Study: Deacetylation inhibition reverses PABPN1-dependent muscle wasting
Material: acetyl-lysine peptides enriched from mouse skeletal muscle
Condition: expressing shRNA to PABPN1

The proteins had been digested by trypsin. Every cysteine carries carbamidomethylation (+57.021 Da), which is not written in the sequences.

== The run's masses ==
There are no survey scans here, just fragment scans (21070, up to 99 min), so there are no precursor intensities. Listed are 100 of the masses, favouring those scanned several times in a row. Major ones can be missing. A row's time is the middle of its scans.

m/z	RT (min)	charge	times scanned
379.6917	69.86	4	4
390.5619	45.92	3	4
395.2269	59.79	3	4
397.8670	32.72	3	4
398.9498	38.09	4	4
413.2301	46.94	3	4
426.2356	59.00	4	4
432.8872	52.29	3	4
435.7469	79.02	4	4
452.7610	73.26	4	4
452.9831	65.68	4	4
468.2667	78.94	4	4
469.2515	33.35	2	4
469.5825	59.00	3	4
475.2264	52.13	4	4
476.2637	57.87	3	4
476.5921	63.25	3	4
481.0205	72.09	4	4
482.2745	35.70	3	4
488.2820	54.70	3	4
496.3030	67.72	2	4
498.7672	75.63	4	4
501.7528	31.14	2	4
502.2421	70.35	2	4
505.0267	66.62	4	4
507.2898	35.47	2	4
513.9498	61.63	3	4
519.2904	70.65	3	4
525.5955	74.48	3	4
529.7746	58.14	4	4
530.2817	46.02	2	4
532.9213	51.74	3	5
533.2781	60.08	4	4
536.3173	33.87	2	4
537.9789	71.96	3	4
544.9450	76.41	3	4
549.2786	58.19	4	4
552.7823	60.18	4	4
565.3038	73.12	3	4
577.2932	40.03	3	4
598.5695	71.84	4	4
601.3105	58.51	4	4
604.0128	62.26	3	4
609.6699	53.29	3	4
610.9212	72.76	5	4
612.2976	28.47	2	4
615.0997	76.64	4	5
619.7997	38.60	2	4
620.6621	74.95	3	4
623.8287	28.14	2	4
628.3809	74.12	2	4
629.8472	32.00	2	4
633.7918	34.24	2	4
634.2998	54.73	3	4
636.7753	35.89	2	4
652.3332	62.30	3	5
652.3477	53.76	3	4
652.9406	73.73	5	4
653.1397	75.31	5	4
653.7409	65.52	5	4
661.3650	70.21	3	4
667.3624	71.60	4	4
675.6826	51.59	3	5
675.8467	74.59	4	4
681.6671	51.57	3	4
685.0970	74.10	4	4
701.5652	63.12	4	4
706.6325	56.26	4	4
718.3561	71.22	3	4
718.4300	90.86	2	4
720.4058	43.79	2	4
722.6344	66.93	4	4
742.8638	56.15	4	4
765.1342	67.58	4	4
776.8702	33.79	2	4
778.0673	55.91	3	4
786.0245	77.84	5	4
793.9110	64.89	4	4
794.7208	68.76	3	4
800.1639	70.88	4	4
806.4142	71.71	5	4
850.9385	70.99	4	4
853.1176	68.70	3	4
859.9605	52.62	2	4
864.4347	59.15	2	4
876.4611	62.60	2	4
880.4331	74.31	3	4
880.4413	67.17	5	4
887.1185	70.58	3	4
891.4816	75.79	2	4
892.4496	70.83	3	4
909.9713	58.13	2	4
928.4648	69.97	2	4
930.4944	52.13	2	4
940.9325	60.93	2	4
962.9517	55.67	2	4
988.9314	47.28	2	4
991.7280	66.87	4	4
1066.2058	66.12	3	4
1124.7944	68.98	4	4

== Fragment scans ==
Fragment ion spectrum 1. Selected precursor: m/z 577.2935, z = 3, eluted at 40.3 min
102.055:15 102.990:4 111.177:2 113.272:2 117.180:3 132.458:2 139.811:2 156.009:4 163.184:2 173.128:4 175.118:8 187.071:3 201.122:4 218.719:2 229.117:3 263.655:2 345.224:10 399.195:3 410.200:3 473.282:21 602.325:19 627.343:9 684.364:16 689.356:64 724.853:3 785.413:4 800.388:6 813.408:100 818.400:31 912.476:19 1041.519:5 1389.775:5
Best candidate: VRELEGEVESEQK[+42.0106]R
Probability correct: 99%
Could also be: none in contention
Ion assignments: [(175.12, "y1"), (345.22, "y2"), (473.28, "y3"), (602.33, "y4"), (689.36, "y5"), (818.40, "y6"), (627.34, "b5"), (684.36, "b6"), (813.41, "b7"), (912.48, "b8"), (1041.52, "b9"), (800.39, "y6-H2O"), (785.41, "a7"), (187.07, "EG internal"), (201.12, "EV-CO internal"), (229.12, "EV internal"), (102.06, "immonium E")]

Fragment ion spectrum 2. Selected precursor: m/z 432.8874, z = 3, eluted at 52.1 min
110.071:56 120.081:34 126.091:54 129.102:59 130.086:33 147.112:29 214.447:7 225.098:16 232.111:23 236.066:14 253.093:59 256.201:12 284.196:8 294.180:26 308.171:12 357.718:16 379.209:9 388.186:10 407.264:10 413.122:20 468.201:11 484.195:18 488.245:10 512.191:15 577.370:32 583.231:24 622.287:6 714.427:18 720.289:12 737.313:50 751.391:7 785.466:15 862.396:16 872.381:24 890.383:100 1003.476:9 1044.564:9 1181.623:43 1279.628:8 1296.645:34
Best candidate: DHCVAHK[+42.0106]LFK
Probability correct: 99%
Could also be: none in contention
Ion assignments: [(147.11, "y1"), (294.18, "y2"), (407.26, "y3"), (577.37, "y4"), (714.43, "y5"), (357.72, "y5^2"), (785.47, "y6"), (1044.56, "y8"), (1181.62, "y9"), (253.09, "b2"), (413.12, "b3"), (512.19, "b4"), (583.23, "b5"), (720.29, "b6"), (1003.48, "b8"), (129.10, "y1-H2O"), (130.09, "y1-NH3"), (872.38, "b7-H2O"), (225.10, "a2"), (484.20, "a4"), (1296.65, "prec"), (256.20, "K[+42.0106]L-CO internal"), (284.20, "K[+42.0106]L internal"), (308.17, "HK[+42.0106] internal"), (379.21, "AHK[+42.0106] internal"), (468.20, "HCVA internal"), (110.07, "immonium H"), (120.08, "immonium F"), (126.09, "immonium K(ac)-NH3")]

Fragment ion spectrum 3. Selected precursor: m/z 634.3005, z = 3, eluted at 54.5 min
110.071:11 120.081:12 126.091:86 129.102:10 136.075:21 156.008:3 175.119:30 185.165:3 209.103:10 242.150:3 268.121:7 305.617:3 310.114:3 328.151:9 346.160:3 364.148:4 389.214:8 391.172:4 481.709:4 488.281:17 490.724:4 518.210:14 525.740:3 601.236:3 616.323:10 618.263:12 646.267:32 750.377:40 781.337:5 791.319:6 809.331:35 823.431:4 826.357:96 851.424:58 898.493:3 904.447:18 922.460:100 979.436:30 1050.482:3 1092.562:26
Best candidate: HAHGDQYK[+42.0106]ATDFVVDR
Probability correct: 99%
Could also be: none in contention
Ion assignments: [(175.12, "y1"), (389.21, "y3"), (488.28, "y4"), (750.38, "y6"), (851.42, "y7"), (922.46, "y8"), (1092.56, "y9"), (209.10, "b2"), (346.16, "b3"), (518.21, "b5"), (646.27, "b6"), (809.33, "b7"), (979.44, "b8"), (1050.48, "b9"), (525.74, "b9^2"), (904.45, "y8-H2O"), (328.15, "b3-H2O"), (791.32, "b7-H2O"), (481.71, "b8-NH3^2"), (781.34, "a7"), (242.15, "K[+42.0106]A internal"), (310.11, "HGD internal"), (364.15, "TDF internal"), (110.07, "immonium H"), (120.08, "immonium F"), (126.09, "immonium K(ac)-NH3"), (136.08, "immonium Y")]

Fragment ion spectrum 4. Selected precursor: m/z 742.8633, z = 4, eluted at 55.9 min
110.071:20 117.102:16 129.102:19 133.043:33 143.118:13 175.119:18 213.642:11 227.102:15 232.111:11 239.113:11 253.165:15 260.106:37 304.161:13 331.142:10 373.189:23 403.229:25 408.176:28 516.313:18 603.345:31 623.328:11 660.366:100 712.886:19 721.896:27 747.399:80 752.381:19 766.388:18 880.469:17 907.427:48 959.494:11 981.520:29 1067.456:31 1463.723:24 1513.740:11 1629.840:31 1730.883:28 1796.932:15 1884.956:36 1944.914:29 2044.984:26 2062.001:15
Best candidate: VCLLHEKTPVSEHVTK[+43.0058]CCSGSLVER
Probability correct: 85%
Could also be: something unlisted (15%)
Ion assignments: [(175.12, "y1"), (304.16, "y2"), (403.23, "y3"), (516.31, "y4"), (603.35, "y5"), (660.37, "y6"), (747.40, "y7"), (907.43, "y8"), (1067.46, "y9"), (260.11, "b2"), (373.19, "b3"), (623.33, "b5"), (752.38, "b6"), (880.47, "b7"), (981.52, "b8"), (1629.84, "b14"), (1730.88, "b15"), (2062.00, "b17"), (1513.74, "b13-NH3"), (1884.96, "b16-NH3"), (2044.98, "b17-NH3"), (232.11, "a2"), (110.07, "immonium H"), (133.04, "immonium C(cam)")]

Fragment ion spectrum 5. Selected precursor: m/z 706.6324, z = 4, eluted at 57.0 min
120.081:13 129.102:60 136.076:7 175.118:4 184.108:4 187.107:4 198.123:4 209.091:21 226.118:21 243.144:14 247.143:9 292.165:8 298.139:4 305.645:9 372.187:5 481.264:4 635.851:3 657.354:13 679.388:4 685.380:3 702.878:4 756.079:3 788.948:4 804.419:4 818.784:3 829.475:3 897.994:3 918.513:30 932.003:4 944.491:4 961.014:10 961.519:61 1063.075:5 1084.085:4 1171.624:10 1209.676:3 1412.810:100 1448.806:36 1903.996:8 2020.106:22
Best candidate: NKESVVFVQTDKPVYKPGQSVK[+43.0058]FR
Probability correct: 85%
Could also be: something unlisted (15%)
Ion assignments: [(175.12, "y1"), (247.14, "y3^2"), (198.12, "y4^3"), (679.39, "y5"), (961.52, "y8"), (481.26, "y8^2"), (1448.81, "y12"), (788.95, "y13^2"), (961.01, "y16^2"), (2020.11, "y17"), (1084.09, "y18^2"), (756.08, "y19^3"), (243.14, "b2"), (372.19, "b3"), (657.35, "b6"), (804.42, "b7"), (932.00, "b16^2"), (944.49, "y8-NH3"), (1904.00, "y16-NH3"), (226.12, "b2-NH3"), (187.11, "SV internal"), (292.17, "YK internal"), (120.08, "immonium F"), (136.08, "immonium Y")]

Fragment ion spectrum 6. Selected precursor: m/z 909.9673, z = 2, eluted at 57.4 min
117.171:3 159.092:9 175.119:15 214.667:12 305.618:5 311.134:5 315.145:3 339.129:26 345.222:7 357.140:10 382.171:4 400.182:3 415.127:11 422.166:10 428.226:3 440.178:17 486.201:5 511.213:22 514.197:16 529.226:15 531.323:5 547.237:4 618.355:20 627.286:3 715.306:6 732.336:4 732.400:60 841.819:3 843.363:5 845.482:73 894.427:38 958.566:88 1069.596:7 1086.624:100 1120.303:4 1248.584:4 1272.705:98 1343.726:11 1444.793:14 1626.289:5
Best candidate: ESGTTAWQLINSSVK[+42.0106]R
Probability correct: 99%
Could also be: none in contention
Ion assignments: [(175.12, "y1"), (345.22, "y2"), (531.32, "y4"), (618.36, "y5"), (732.40, "y6"), (845.48, "y7"), (958.57, "y8"), (1086.62, "y9"), (1272.71, "y10"), (1444.79, "y12"), (547.24, "b6"), (1069.60, "y9-NH3"), (357.14, "b4-H2O"), (529.23, "b6-H2O"), (715.31, "b7-H2O"), (843.36, "b8-H2O"), (315.15, "WQ internal"), (428.23, "WQL internal"), (159.09, "immonium W")]

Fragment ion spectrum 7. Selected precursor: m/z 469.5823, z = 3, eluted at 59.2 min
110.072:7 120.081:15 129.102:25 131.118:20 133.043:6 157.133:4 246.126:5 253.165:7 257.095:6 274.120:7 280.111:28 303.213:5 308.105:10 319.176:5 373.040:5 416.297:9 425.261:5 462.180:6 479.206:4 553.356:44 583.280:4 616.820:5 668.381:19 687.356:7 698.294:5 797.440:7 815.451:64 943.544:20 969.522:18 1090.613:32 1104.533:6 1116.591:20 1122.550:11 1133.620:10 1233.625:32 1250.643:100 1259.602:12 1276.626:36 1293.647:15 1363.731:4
Best candidate: ICFK[+43.0058]FDHLRK
Probability correct: 45%
Could also be: something unlisted (55%)
Ion assignments: [(303.21, "y2"), (416.30, "y3"), (553.36, "y4"), (668.38, "y5"), (815.45, "y6"), (1133.62, "y8"), (1293.65, "y9"), (274.12, "b2"), (1104.53, "b8"), (129.10, "y1-H2O"), (797.44, "y6-H2O"), (969.52, "y7-NH3"), (1116.59, "y8-NH3"), (1276.63, "y9-NH3"), (246.13, "a2"), (280.11, "CF-CO internal"), (308.11, "CF internal"), (319.18, "FK[+43.0058] internal"), (479.21, "CFK[+43.0058] internal"), (110.07, "immonium H"), (120.08, "immonium F"), (133.04, "immonium C(cam)")]

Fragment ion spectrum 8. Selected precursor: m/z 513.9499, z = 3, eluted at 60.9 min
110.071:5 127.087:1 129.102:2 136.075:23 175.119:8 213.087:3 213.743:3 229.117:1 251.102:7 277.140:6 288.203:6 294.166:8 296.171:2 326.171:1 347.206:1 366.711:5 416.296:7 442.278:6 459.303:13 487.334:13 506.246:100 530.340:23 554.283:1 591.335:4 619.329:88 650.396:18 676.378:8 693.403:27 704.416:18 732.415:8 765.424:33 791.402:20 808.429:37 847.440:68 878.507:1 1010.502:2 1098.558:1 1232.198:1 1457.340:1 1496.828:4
Best candidate: HRPDLIDYAK[+43.0058]LR
Probability correct: 90%
Could also be: none in contention
Ion assignments: [(175.12, "y1"), (288.20, "y2"), (459.30, "y3"), (530.34, "y4"), (693.40, "y5"), (347.21, "y5^2"), (808.43, "y6"), (294.17, "b2"), (506.25, "b4"), (619.33, "b5"), (732.42, "b6"), (366.71, "b6^2"), (847.44, "b7"), (1010.50, "b8"), (442.28, "y3-NH3"), (676.38, "y5-NH3"), (791.40, "y6-NH3"), (277.14, "b2-NH3"), (591.34, "a5"), (704.42, "a6"), (213.09, "PD internal"), (229.12, "DL internal"), (326.17, "PDL internal"), (554.28, "PDLID internal"), (110.07, "immonium H"), (136.08, "immonium Y")]

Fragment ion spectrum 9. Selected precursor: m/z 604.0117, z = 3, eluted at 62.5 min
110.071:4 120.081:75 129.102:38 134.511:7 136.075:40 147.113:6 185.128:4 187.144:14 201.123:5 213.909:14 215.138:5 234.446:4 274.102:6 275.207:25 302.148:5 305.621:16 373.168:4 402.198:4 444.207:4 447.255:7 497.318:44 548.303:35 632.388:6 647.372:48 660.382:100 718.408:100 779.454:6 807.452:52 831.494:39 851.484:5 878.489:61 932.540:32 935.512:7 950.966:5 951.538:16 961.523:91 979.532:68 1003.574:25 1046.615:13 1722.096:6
Best candidate: RVIQYFATIAVTGDKK
Probability correct: 99%
Could also be: none in contention
Ion assignments: [(147.11, "y1"), (275.21, "y2"), (447.26, "y4"), (548.30, "y5"), (647.37, "y6"), (718.41, "y7"), (831.49, "y8"), (932.54, "y9"), (1003.57, "y10"), (497.32, "b4"), (660.38, "b5"), (807.45, "b6"), (878.49, "b7"), (979.53, "b8"), (129.10, "y1-H2O"), (120.08, "b2-NH3^2"), (961.52, "b8-H2O"), (632.39, "a5"), (779.45, "a6"), (951.54, "a8"), (185.13, "IA internal"), (187.14, "TI-CO internal"), (201.12, "VT internal"), (215.14, "TI internal"), (274.10, "TGD internal"), (373.17, "VTGD internal"), (402.20, "TGDK internal"), (136.08, "immonium Y")]

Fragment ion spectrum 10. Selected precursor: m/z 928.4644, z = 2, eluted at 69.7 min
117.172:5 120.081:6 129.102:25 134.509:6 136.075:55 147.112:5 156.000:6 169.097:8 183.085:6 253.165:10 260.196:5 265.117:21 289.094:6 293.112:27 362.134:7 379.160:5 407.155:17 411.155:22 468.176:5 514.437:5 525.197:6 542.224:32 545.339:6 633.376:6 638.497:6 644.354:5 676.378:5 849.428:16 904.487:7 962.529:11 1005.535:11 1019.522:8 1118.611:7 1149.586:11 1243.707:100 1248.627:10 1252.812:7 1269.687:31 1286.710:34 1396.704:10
Best candidate: YEGGYPALTEVMNK[+43.0058]LK
Probability correct: 90%
Could also be: none in contention
Ion assignments: [(147.11, "y1"), (260.20, "y2"), (545.34, "y4"), (676.38, "y5"), (904.49, "y7"), (1005.54, "y8"), (1118.61, "y9"), (1286.71, "y11"), (293.11, "b2"), (407.16, "b4"), (129.10, "y1-H2O"), (1269.69, "y11-NH3"), (265.12, "a2"), (379.16, "a4"), (136.08, "immonium Y")]

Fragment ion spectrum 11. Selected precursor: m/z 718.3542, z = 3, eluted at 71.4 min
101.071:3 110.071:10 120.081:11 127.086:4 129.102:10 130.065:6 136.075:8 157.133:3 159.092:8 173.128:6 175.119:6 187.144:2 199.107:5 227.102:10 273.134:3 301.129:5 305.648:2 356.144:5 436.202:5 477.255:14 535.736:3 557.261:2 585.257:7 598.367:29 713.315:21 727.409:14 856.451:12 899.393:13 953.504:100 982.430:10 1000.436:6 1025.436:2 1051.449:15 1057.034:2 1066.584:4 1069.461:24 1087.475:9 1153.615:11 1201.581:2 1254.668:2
Best candidate: HYFHQWTSLPEEPNVIR
Probability correct: 99%
Could also be: none in contention
Ion assignments: [(175.12, "y1"), (598.37, "y5"), (727.41, "y6"), (856.45, "y7"), (953.50, "y8"), (477.26, "y8^2"), (1066.58, "y9"), (1153.62, "y10"), (1254.67, "y11"), (301.13, "b2"), (585.26, "b4"), (713.32, "b5"), (899.39, "b6"), (1000.44, "b7"), (1087.48, "b8"), (982.43, "b7-H2O"), (1069.46, "b8-H2O"), (273.13, "a2"), (557.26, "a4"), (199.11, "PE-CO internal"), (227.10, "PE internal"), (356.14, "PEE internal"), (101.07, "immonium Q"), (110.07, "immonium H"), (120.08, "immonium F"), (136.08, "immonium Y"), (159.09, "immonium W")]

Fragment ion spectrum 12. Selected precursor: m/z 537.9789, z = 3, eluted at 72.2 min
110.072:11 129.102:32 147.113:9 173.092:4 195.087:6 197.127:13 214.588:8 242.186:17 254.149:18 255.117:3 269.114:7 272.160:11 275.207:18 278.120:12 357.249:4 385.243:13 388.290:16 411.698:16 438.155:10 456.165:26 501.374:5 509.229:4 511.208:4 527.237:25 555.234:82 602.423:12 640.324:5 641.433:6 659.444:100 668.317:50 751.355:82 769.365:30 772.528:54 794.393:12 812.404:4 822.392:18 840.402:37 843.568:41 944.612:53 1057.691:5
Best candidate: HGCTVLTALGTILKK
Probability correct: 99%
Could also be: none in contention
Ion assignments: [(147.11, "y1"), (275.21, "y2"), (388.29, "y3"), (501.37, "y4"), (602.42, "y5"), (659.44, "y6"), (772.53, "y7"), (843.57, "y8"), (944.61, "y9"), (1057.69, "y10"), (195.09, "b2"), (456.17, "b4"), (555.23, "b5"), (278.12, "b5^2"), (668.32, "b6"), (769.37, "b7"), (840.40, "b8"), (129.10, "y1-H2O"), (641.43, "y6-H2O"), (438.16, "b4-H2O"), (269.11, "b5-H2O^2"), (751.36, "b7-H2O"), (822.39, "b8-H2O"), (411.70, "b8-H2O^2"), (527.24, "a5"), (640.32, "a6"), (812.40, "a8"), (173.09, "TA internal"), (242.19, "LK internal"), (254.15, "LGT-H2O internal"), (272.16, "LGT internal"), (385.24, "VLTA internal"), (110.07, "immonium H")]

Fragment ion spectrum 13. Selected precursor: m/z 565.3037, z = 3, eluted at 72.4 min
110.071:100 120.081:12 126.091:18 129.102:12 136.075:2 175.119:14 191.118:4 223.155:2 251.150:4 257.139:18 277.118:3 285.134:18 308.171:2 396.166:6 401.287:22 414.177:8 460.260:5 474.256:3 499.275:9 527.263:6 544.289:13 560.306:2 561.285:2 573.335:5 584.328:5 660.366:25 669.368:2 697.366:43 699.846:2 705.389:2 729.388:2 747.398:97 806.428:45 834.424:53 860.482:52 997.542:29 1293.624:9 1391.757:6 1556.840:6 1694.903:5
Best candidate: HFELK[+42.0106]HLSSGDLLR
Probability correct: 99%
Could also be: none in contention
Ion assignments: [(175.12, "y1"), (401.29, "y3"), (573.34, "y5"), (660.37, "y6"), (747.40, "y7"), (860.48, "y8"), (997.54, "y9"), (499.28, "y9^2"), (584.33, "y10^2"), (705.39, "y12^2"), (1556.84, "y13"), (285.13, "b2"), (414.18, "b3"), (527.26, "b4"), (697.37, "b5"), (834.42, "b6"), (474.26, "b7^2"), (561.29, "b9^2"), (1293.62, "b11"), (729.39, "y7-H2O"), (1391.76, "y12-H2O"), (396.17, "b3-H2O"), (257.14, "a2"), (669.37, "a5"), (806.43, "a6"), (223.16, "HL-CO internal"), (251.15, "HL internal"), (277.12, "FE internal"), (308.17, "K[+42.0106]H internal"), (560.31, "FELK[+42.0106] internal"), (110.07, "immonium H"), (120.08, "immonium F"), (126.09, "immonium K(ac)-NH3")]

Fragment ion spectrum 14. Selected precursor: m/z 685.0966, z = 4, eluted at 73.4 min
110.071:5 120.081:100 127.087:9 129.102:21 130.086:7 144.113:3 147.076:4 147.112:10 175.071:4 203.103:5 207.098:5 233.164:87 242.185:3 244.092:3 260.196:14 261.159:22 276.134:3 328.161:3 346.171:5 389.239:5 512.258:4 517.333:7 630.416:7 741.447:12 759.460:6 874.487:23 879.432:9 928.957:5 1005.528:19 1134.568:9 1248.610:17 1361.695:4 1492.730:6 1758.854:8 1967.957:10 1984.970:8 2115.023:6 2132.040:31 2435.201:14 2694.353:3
Best candidate: FLSSK[+43.0058]FQVHQMLNEMDELKELK
Probability correct: 90%
Could also be: none in contention
Ion assignments: [(147.11, "y1"), (260.20, "y2"), (389.24, "y3"), (517.33, "y4"), (630.42, "y5"), (759.46, "y6"), (874.49, "y7"), (1005.53, "y8"), (1134.57, "y9"), (1248.61, "y10"), (1361.70, "y11"), (1492.73, "y12"), (879.43, "y14^2"), (928.96, "y15^2"), (1984.97, "y16"), (2132.04, "y17"), (261.16, "b2"), (129.10, "y1-H2O"), (130.09, "y1-NH3"), (242.19, "y2-H2O"), (741.45, "y6-H2O"), (1967.96, "y16-NH3"), (2115.02, "y17-NH3"), (233.16, "a2"), (147.08, "SS-CO internal"), (175.07, "SS internal"), (244.09, "NE internal"), (276.13, "FQ internal"), (328.16, "SSK[+43.0058]-H2O internal"), (346.17, "SSK[+43.0058] internal"), (512.26, "FQVH internal"), (110.07, "immonium H"), (120.08, "immonium F")]

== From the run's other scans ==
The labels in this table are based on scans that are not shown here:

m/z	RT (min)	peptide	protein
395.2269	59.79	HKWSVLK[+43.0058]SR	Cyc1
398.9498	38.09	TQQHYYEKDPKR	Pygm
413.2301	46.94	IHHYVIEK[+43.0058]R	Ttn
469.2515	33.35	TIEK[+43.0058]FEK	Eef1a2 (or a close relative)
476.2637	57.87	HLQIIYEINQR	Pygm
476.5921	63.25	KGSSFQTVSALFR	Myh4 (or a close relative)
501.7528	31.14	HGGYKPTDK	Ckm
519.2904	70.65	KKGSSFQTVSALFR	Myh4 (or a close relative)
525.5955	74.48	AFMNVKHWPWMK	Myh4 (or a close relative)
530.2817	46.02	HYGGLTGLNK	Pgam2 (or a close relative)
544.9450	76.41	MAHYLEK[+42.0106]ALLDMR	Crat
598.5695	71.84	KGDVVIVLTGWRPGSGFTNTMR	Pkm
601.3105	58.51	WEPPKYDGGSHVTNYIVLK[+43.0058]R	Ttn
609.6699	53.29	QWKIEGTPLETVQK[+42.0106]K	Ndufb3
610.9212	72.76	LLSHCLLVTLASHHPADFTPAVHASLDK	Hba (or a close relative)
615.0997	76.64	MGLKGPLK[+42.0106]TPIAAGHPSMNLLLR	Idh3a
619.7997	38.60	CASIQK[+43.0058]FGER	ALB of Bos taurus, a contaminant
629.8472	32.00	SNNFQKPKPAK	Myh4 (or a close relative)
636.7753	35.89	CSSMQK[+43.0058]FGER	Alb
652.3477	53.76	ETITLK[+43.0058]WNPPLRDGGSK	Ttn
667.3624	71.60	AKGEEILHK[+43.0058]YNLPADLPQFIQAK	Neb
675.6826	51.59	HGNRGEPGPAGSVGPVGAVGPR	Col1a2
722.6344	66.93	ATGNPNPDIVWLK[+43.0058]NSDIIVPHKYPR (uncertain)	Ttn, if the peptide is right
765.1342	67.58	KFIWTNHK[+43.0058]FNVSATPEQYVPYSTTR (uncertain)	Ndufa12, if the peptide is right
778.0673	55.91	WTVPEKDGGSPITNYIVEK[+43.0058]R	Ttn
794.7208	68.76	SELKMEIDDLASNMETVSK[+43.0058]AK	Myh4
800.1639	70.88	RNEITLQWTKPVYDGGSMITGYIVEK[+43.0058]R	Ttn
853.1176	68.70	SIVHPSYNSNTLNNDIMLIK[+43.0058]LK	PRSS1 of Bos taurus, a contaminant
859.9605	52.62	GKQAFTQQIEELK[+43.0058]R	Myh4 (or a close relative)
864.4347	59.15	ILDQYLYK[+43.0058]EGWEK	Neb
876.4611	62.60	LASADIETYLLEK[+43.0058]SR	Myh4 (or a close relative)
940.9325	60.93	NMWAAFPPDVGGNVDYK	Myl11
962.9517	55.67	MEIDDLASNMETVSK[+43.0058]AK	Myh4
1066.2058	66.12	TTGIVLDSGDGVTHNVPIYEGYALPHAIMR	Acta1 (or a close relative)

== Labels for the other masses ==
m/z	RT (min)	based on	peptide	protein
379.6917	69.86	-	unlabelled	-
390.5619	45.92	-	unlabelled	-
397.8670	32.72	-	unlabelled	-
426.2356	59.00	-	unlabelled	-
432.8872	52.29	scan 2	DHCVAHK[+42.0106]LFK	Uqcrh
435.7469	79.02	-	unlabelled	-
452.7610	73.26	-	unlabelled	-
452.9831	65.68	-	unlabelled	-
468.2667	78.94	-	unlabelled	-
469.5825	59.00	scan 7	ICFK[+43.0058]FDHLRK (only a guess)	Capza2, if the peptide is right
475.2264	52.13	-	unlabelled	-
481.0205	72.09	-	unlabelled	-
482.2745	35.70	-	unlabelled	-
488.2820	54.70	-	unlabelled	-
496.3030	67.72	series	probably a PEG-type polymer or detergent, one of a series 44.026 Da apart in neutral mass	-
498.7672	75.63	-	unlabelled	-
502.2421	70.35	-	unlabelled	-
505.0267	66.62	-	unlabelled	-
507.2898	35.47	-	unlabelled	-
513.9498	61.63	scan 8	HRPDLIDYAK[+43.0058]LR	Actn3
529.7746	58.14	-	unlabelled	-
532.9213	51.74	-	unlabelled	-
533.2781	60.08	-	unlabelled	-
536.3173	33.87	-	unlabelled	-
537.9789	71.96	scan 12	HGCTVLTALGTILKK	Mb
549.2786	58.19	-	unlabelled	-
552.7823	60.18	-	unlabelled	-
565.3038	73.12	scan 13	HFELK[+42.0106]HLSSGDLLR	Ak3
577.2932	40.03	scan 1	VRELEGEVESEQK[+42.0106]R	Myh2
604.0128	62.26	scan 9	RVIQYFATIAVTGDKK	Myh4 (or a close relative)
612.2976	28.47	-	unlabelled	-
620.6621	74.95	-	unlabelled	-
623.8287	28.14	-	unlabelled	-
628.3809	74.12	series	probably a PEG-type polymer or detergent, one of a series 44.026 Da apart in neutral mass	-
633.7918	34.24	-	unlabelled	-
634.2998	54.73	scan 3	HAHGDQYK[+42.0106]ATDFVVDR	Idh2
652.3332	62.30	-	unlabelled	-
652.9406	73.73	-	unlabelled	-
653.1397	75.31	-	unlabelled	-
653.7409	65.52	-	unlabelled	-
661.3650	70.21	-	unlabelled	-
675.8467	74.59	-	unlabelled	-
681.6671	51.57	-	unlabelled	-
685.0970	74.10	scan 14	FLSSK[+43.0058]FQVHQMLNEMDELKELK	Ampd1
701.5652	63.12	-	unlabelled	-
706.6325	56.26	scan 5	NKESVVFVQTDKPVYKPGQSVK[+43.0058]FR	Mug1 (or a close relative)
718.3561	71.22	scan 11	HYFHQWTSLPEEPNVIR	Neb
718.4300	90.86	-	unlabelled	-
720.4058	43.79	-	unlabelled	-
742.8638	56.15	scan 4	VCLLHEKTPVSEHVTK[+43.0058]CCSGSLVER	Alb
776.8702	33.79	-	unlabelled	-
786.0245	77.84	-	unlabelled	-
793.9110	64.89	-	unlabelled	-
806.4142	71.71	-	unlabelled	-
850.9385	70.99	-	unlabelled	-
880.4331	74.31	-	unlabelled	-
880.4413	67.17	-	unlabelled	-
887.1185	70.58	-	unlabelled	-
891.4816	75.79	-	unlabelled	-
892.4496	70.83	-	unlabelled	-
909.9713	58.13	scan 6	ESGTTAWQLINSSVK[+42.0106]R	Ttn
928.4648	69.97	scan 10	YEGGYPALTEVMNK[+43.0058]LK	Nipsnap2
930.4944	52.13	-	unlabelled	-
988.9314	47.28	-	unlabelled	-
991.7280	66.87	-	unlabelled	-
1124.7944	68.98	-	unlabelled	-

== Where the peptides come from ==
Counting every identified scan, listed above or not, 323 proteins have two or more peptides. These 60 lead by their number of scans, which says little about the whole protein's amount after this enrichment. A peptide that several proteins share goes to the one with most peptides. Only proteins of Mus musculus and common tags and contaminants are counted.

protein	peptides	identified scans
Myosin-4 (Myh4, Q5SX39)	246	876
Titin (Ttn, A2ASS6)	603	870
Nebulin (Neb, A0A571BF58)	161	240
Creatine kinase M-type (Ckm, P07310)	45	232
Actin, alpha skeletal muscle (Acta1, P68134)	35	157
Glycogen phosphorylase, muscle form (Pygm, Q9WUB3)	55	126
Myosin-1 (Myh1, Q5SX40)	57	116
Fructose-bisphosphate aldolase A (Aldoa, P05064)	37	109
Beta-enolase (Eno3, P21550)	39	90
Sarcoplasmic/endoplasmic reticulum calcium ATPase 1 (Atp2a1, Q8R429)	58	80
Glyceraldehyde-3-phosphate dehydrogenase (Gapdh, P16858)	32	79
ATP synthase F(1) complex subunit alpha, mitochondrial (Atp5f1a, Q03265)	32	64
Myomesin 2 (Myom2, Q14BI5)	35	62
Tropomyosin beta chain (Tpm2, P58774)	34	60
Myosin-binding protein C, fast-type (Mybpc2, Q5XKE0)	34	58
Tropomyosin alpha-1 chain (Tpm1, P58771)	26	58
Alpha-actinin-3 (Actn3, O88990)	35	56
Phosphoglycerate mutase 2 (Pgam2, O70250)	20	55
Malate dehydrogenase, mitochondrial (Mdh2, P08249)	23	52
Myomesin-1 (Myom1, Q62234)	32	51
ATP synthase peripheral stalk subunit b, mitochondrial (Atp5pb, Q9CQQ7)	15	49
Beta-globin (Hbb-bs, A8DUK4)	17	48
Creatine kinase S-type, mitochondrial (Ckmt2, Q6P8J7)	11	47
Myosin regulatory light chain 11 (Myl11, P97457)	22	46
Aspartate aminotransferase, mitochondrial (Got2, P05202)	21	46
Aconitate hydratase, mitochondrial (Aco2, Q99KI0)	25	44
ADP/ATP translocase 1 (Slc25a4, P48962)	25	43
Albumin (Alb, P07724)	25	42
Myosin light chain 1/3, skeletal muscle isoform (Myl1, P05977)	16	42
Hemoglobin subunit alpha (Hba, P01942)	10	41
Isocitrate dehydrogenase [NAD] subunit alpha, mitochondrial (Idh3a, Q9D6R2)	18	39
Myoglobin (Mb, P04247)	13	39
Isocitrate dehydrogenase [NADP], mitochondrial (Idh2, P54071)	25	37
Myosin-binding protein C, slow-type (Mybpc1, A0A571BEN1)	26	36
Pyruvate kinase PKM (Pkm, P52480)	23	36
Myosin-2 (Myh2, G3UW82)	23	35
Succinate dehydrogenase [ubiquinone] flavoprotein subunit, mitochondrial (Sdha, Q8K2B3)	19	35
L-lactate dehydrogenase A chain (Ldha, P06151)	19	33
Heat shock cognate 71 kDa protein (Hspa8, P63017)	12	30
ATP synthase peripheral stalk subunit OSCP, mitochondrial (Atp5po, Q9DB20)	17	29
Ryanodine receptor 1 (Ryr1, E9PZQ0)	22	27
Phosphoglycerate kinase 1 (Pgk1, P09411)	17	27
Glucose-6-phosphate isomerase (Gpi, P06745)	16	26
Elongation factor 1-alpha 2 (Eef1a2, P62631)	15	26
Citrate synthase, mitochondrial (Cs, Q9CZU6)	14	26
Non-selective voltage-gated ion channel VDAC1 (Vdac1, Q60932)	13	26
Alpha-actinin-2 (Actn2, Q9JI91)	17	25
ATP synthase peripheral stalk subunit d, mitochondrial (Atp5pd, Q9DCX2)	14	25
Triosephosphate isomerase (Tpi1, P17751)	18	24
Superoxide dismutase [Mn], mitochondrial (Sod2, P09671)	7	24
Carbonic anhydrase 3 (Ca3, P16015)	12	23
Non-selective voltage-gated ion channel VDAC3 (Vdac3, Q60931)	16	22
ATP synthase F(1) complex catalytic subunit beta, mitochondrial (Atp5f1b, P56480)	12	22
Plectin (Plec, Q9QXS1)	20	21
Obscurin (Obscn, A2AAJ9)	20	21
ATP-dependent 6-phosphofructokinase, muscle type (Pfkm, P47857)	17	21
Trifunctional enzyme subunit alpha, mitochondrial (Hadha, Q8BMS1)	16	21
Albumin (ALB, P02769, Bos taurus), a common contaminant	14	20
Collagen alpha-2(I) chain (Col1a2, Q01149)	13	20
Filamin-C (Flnc, Q8VHX6)	11	20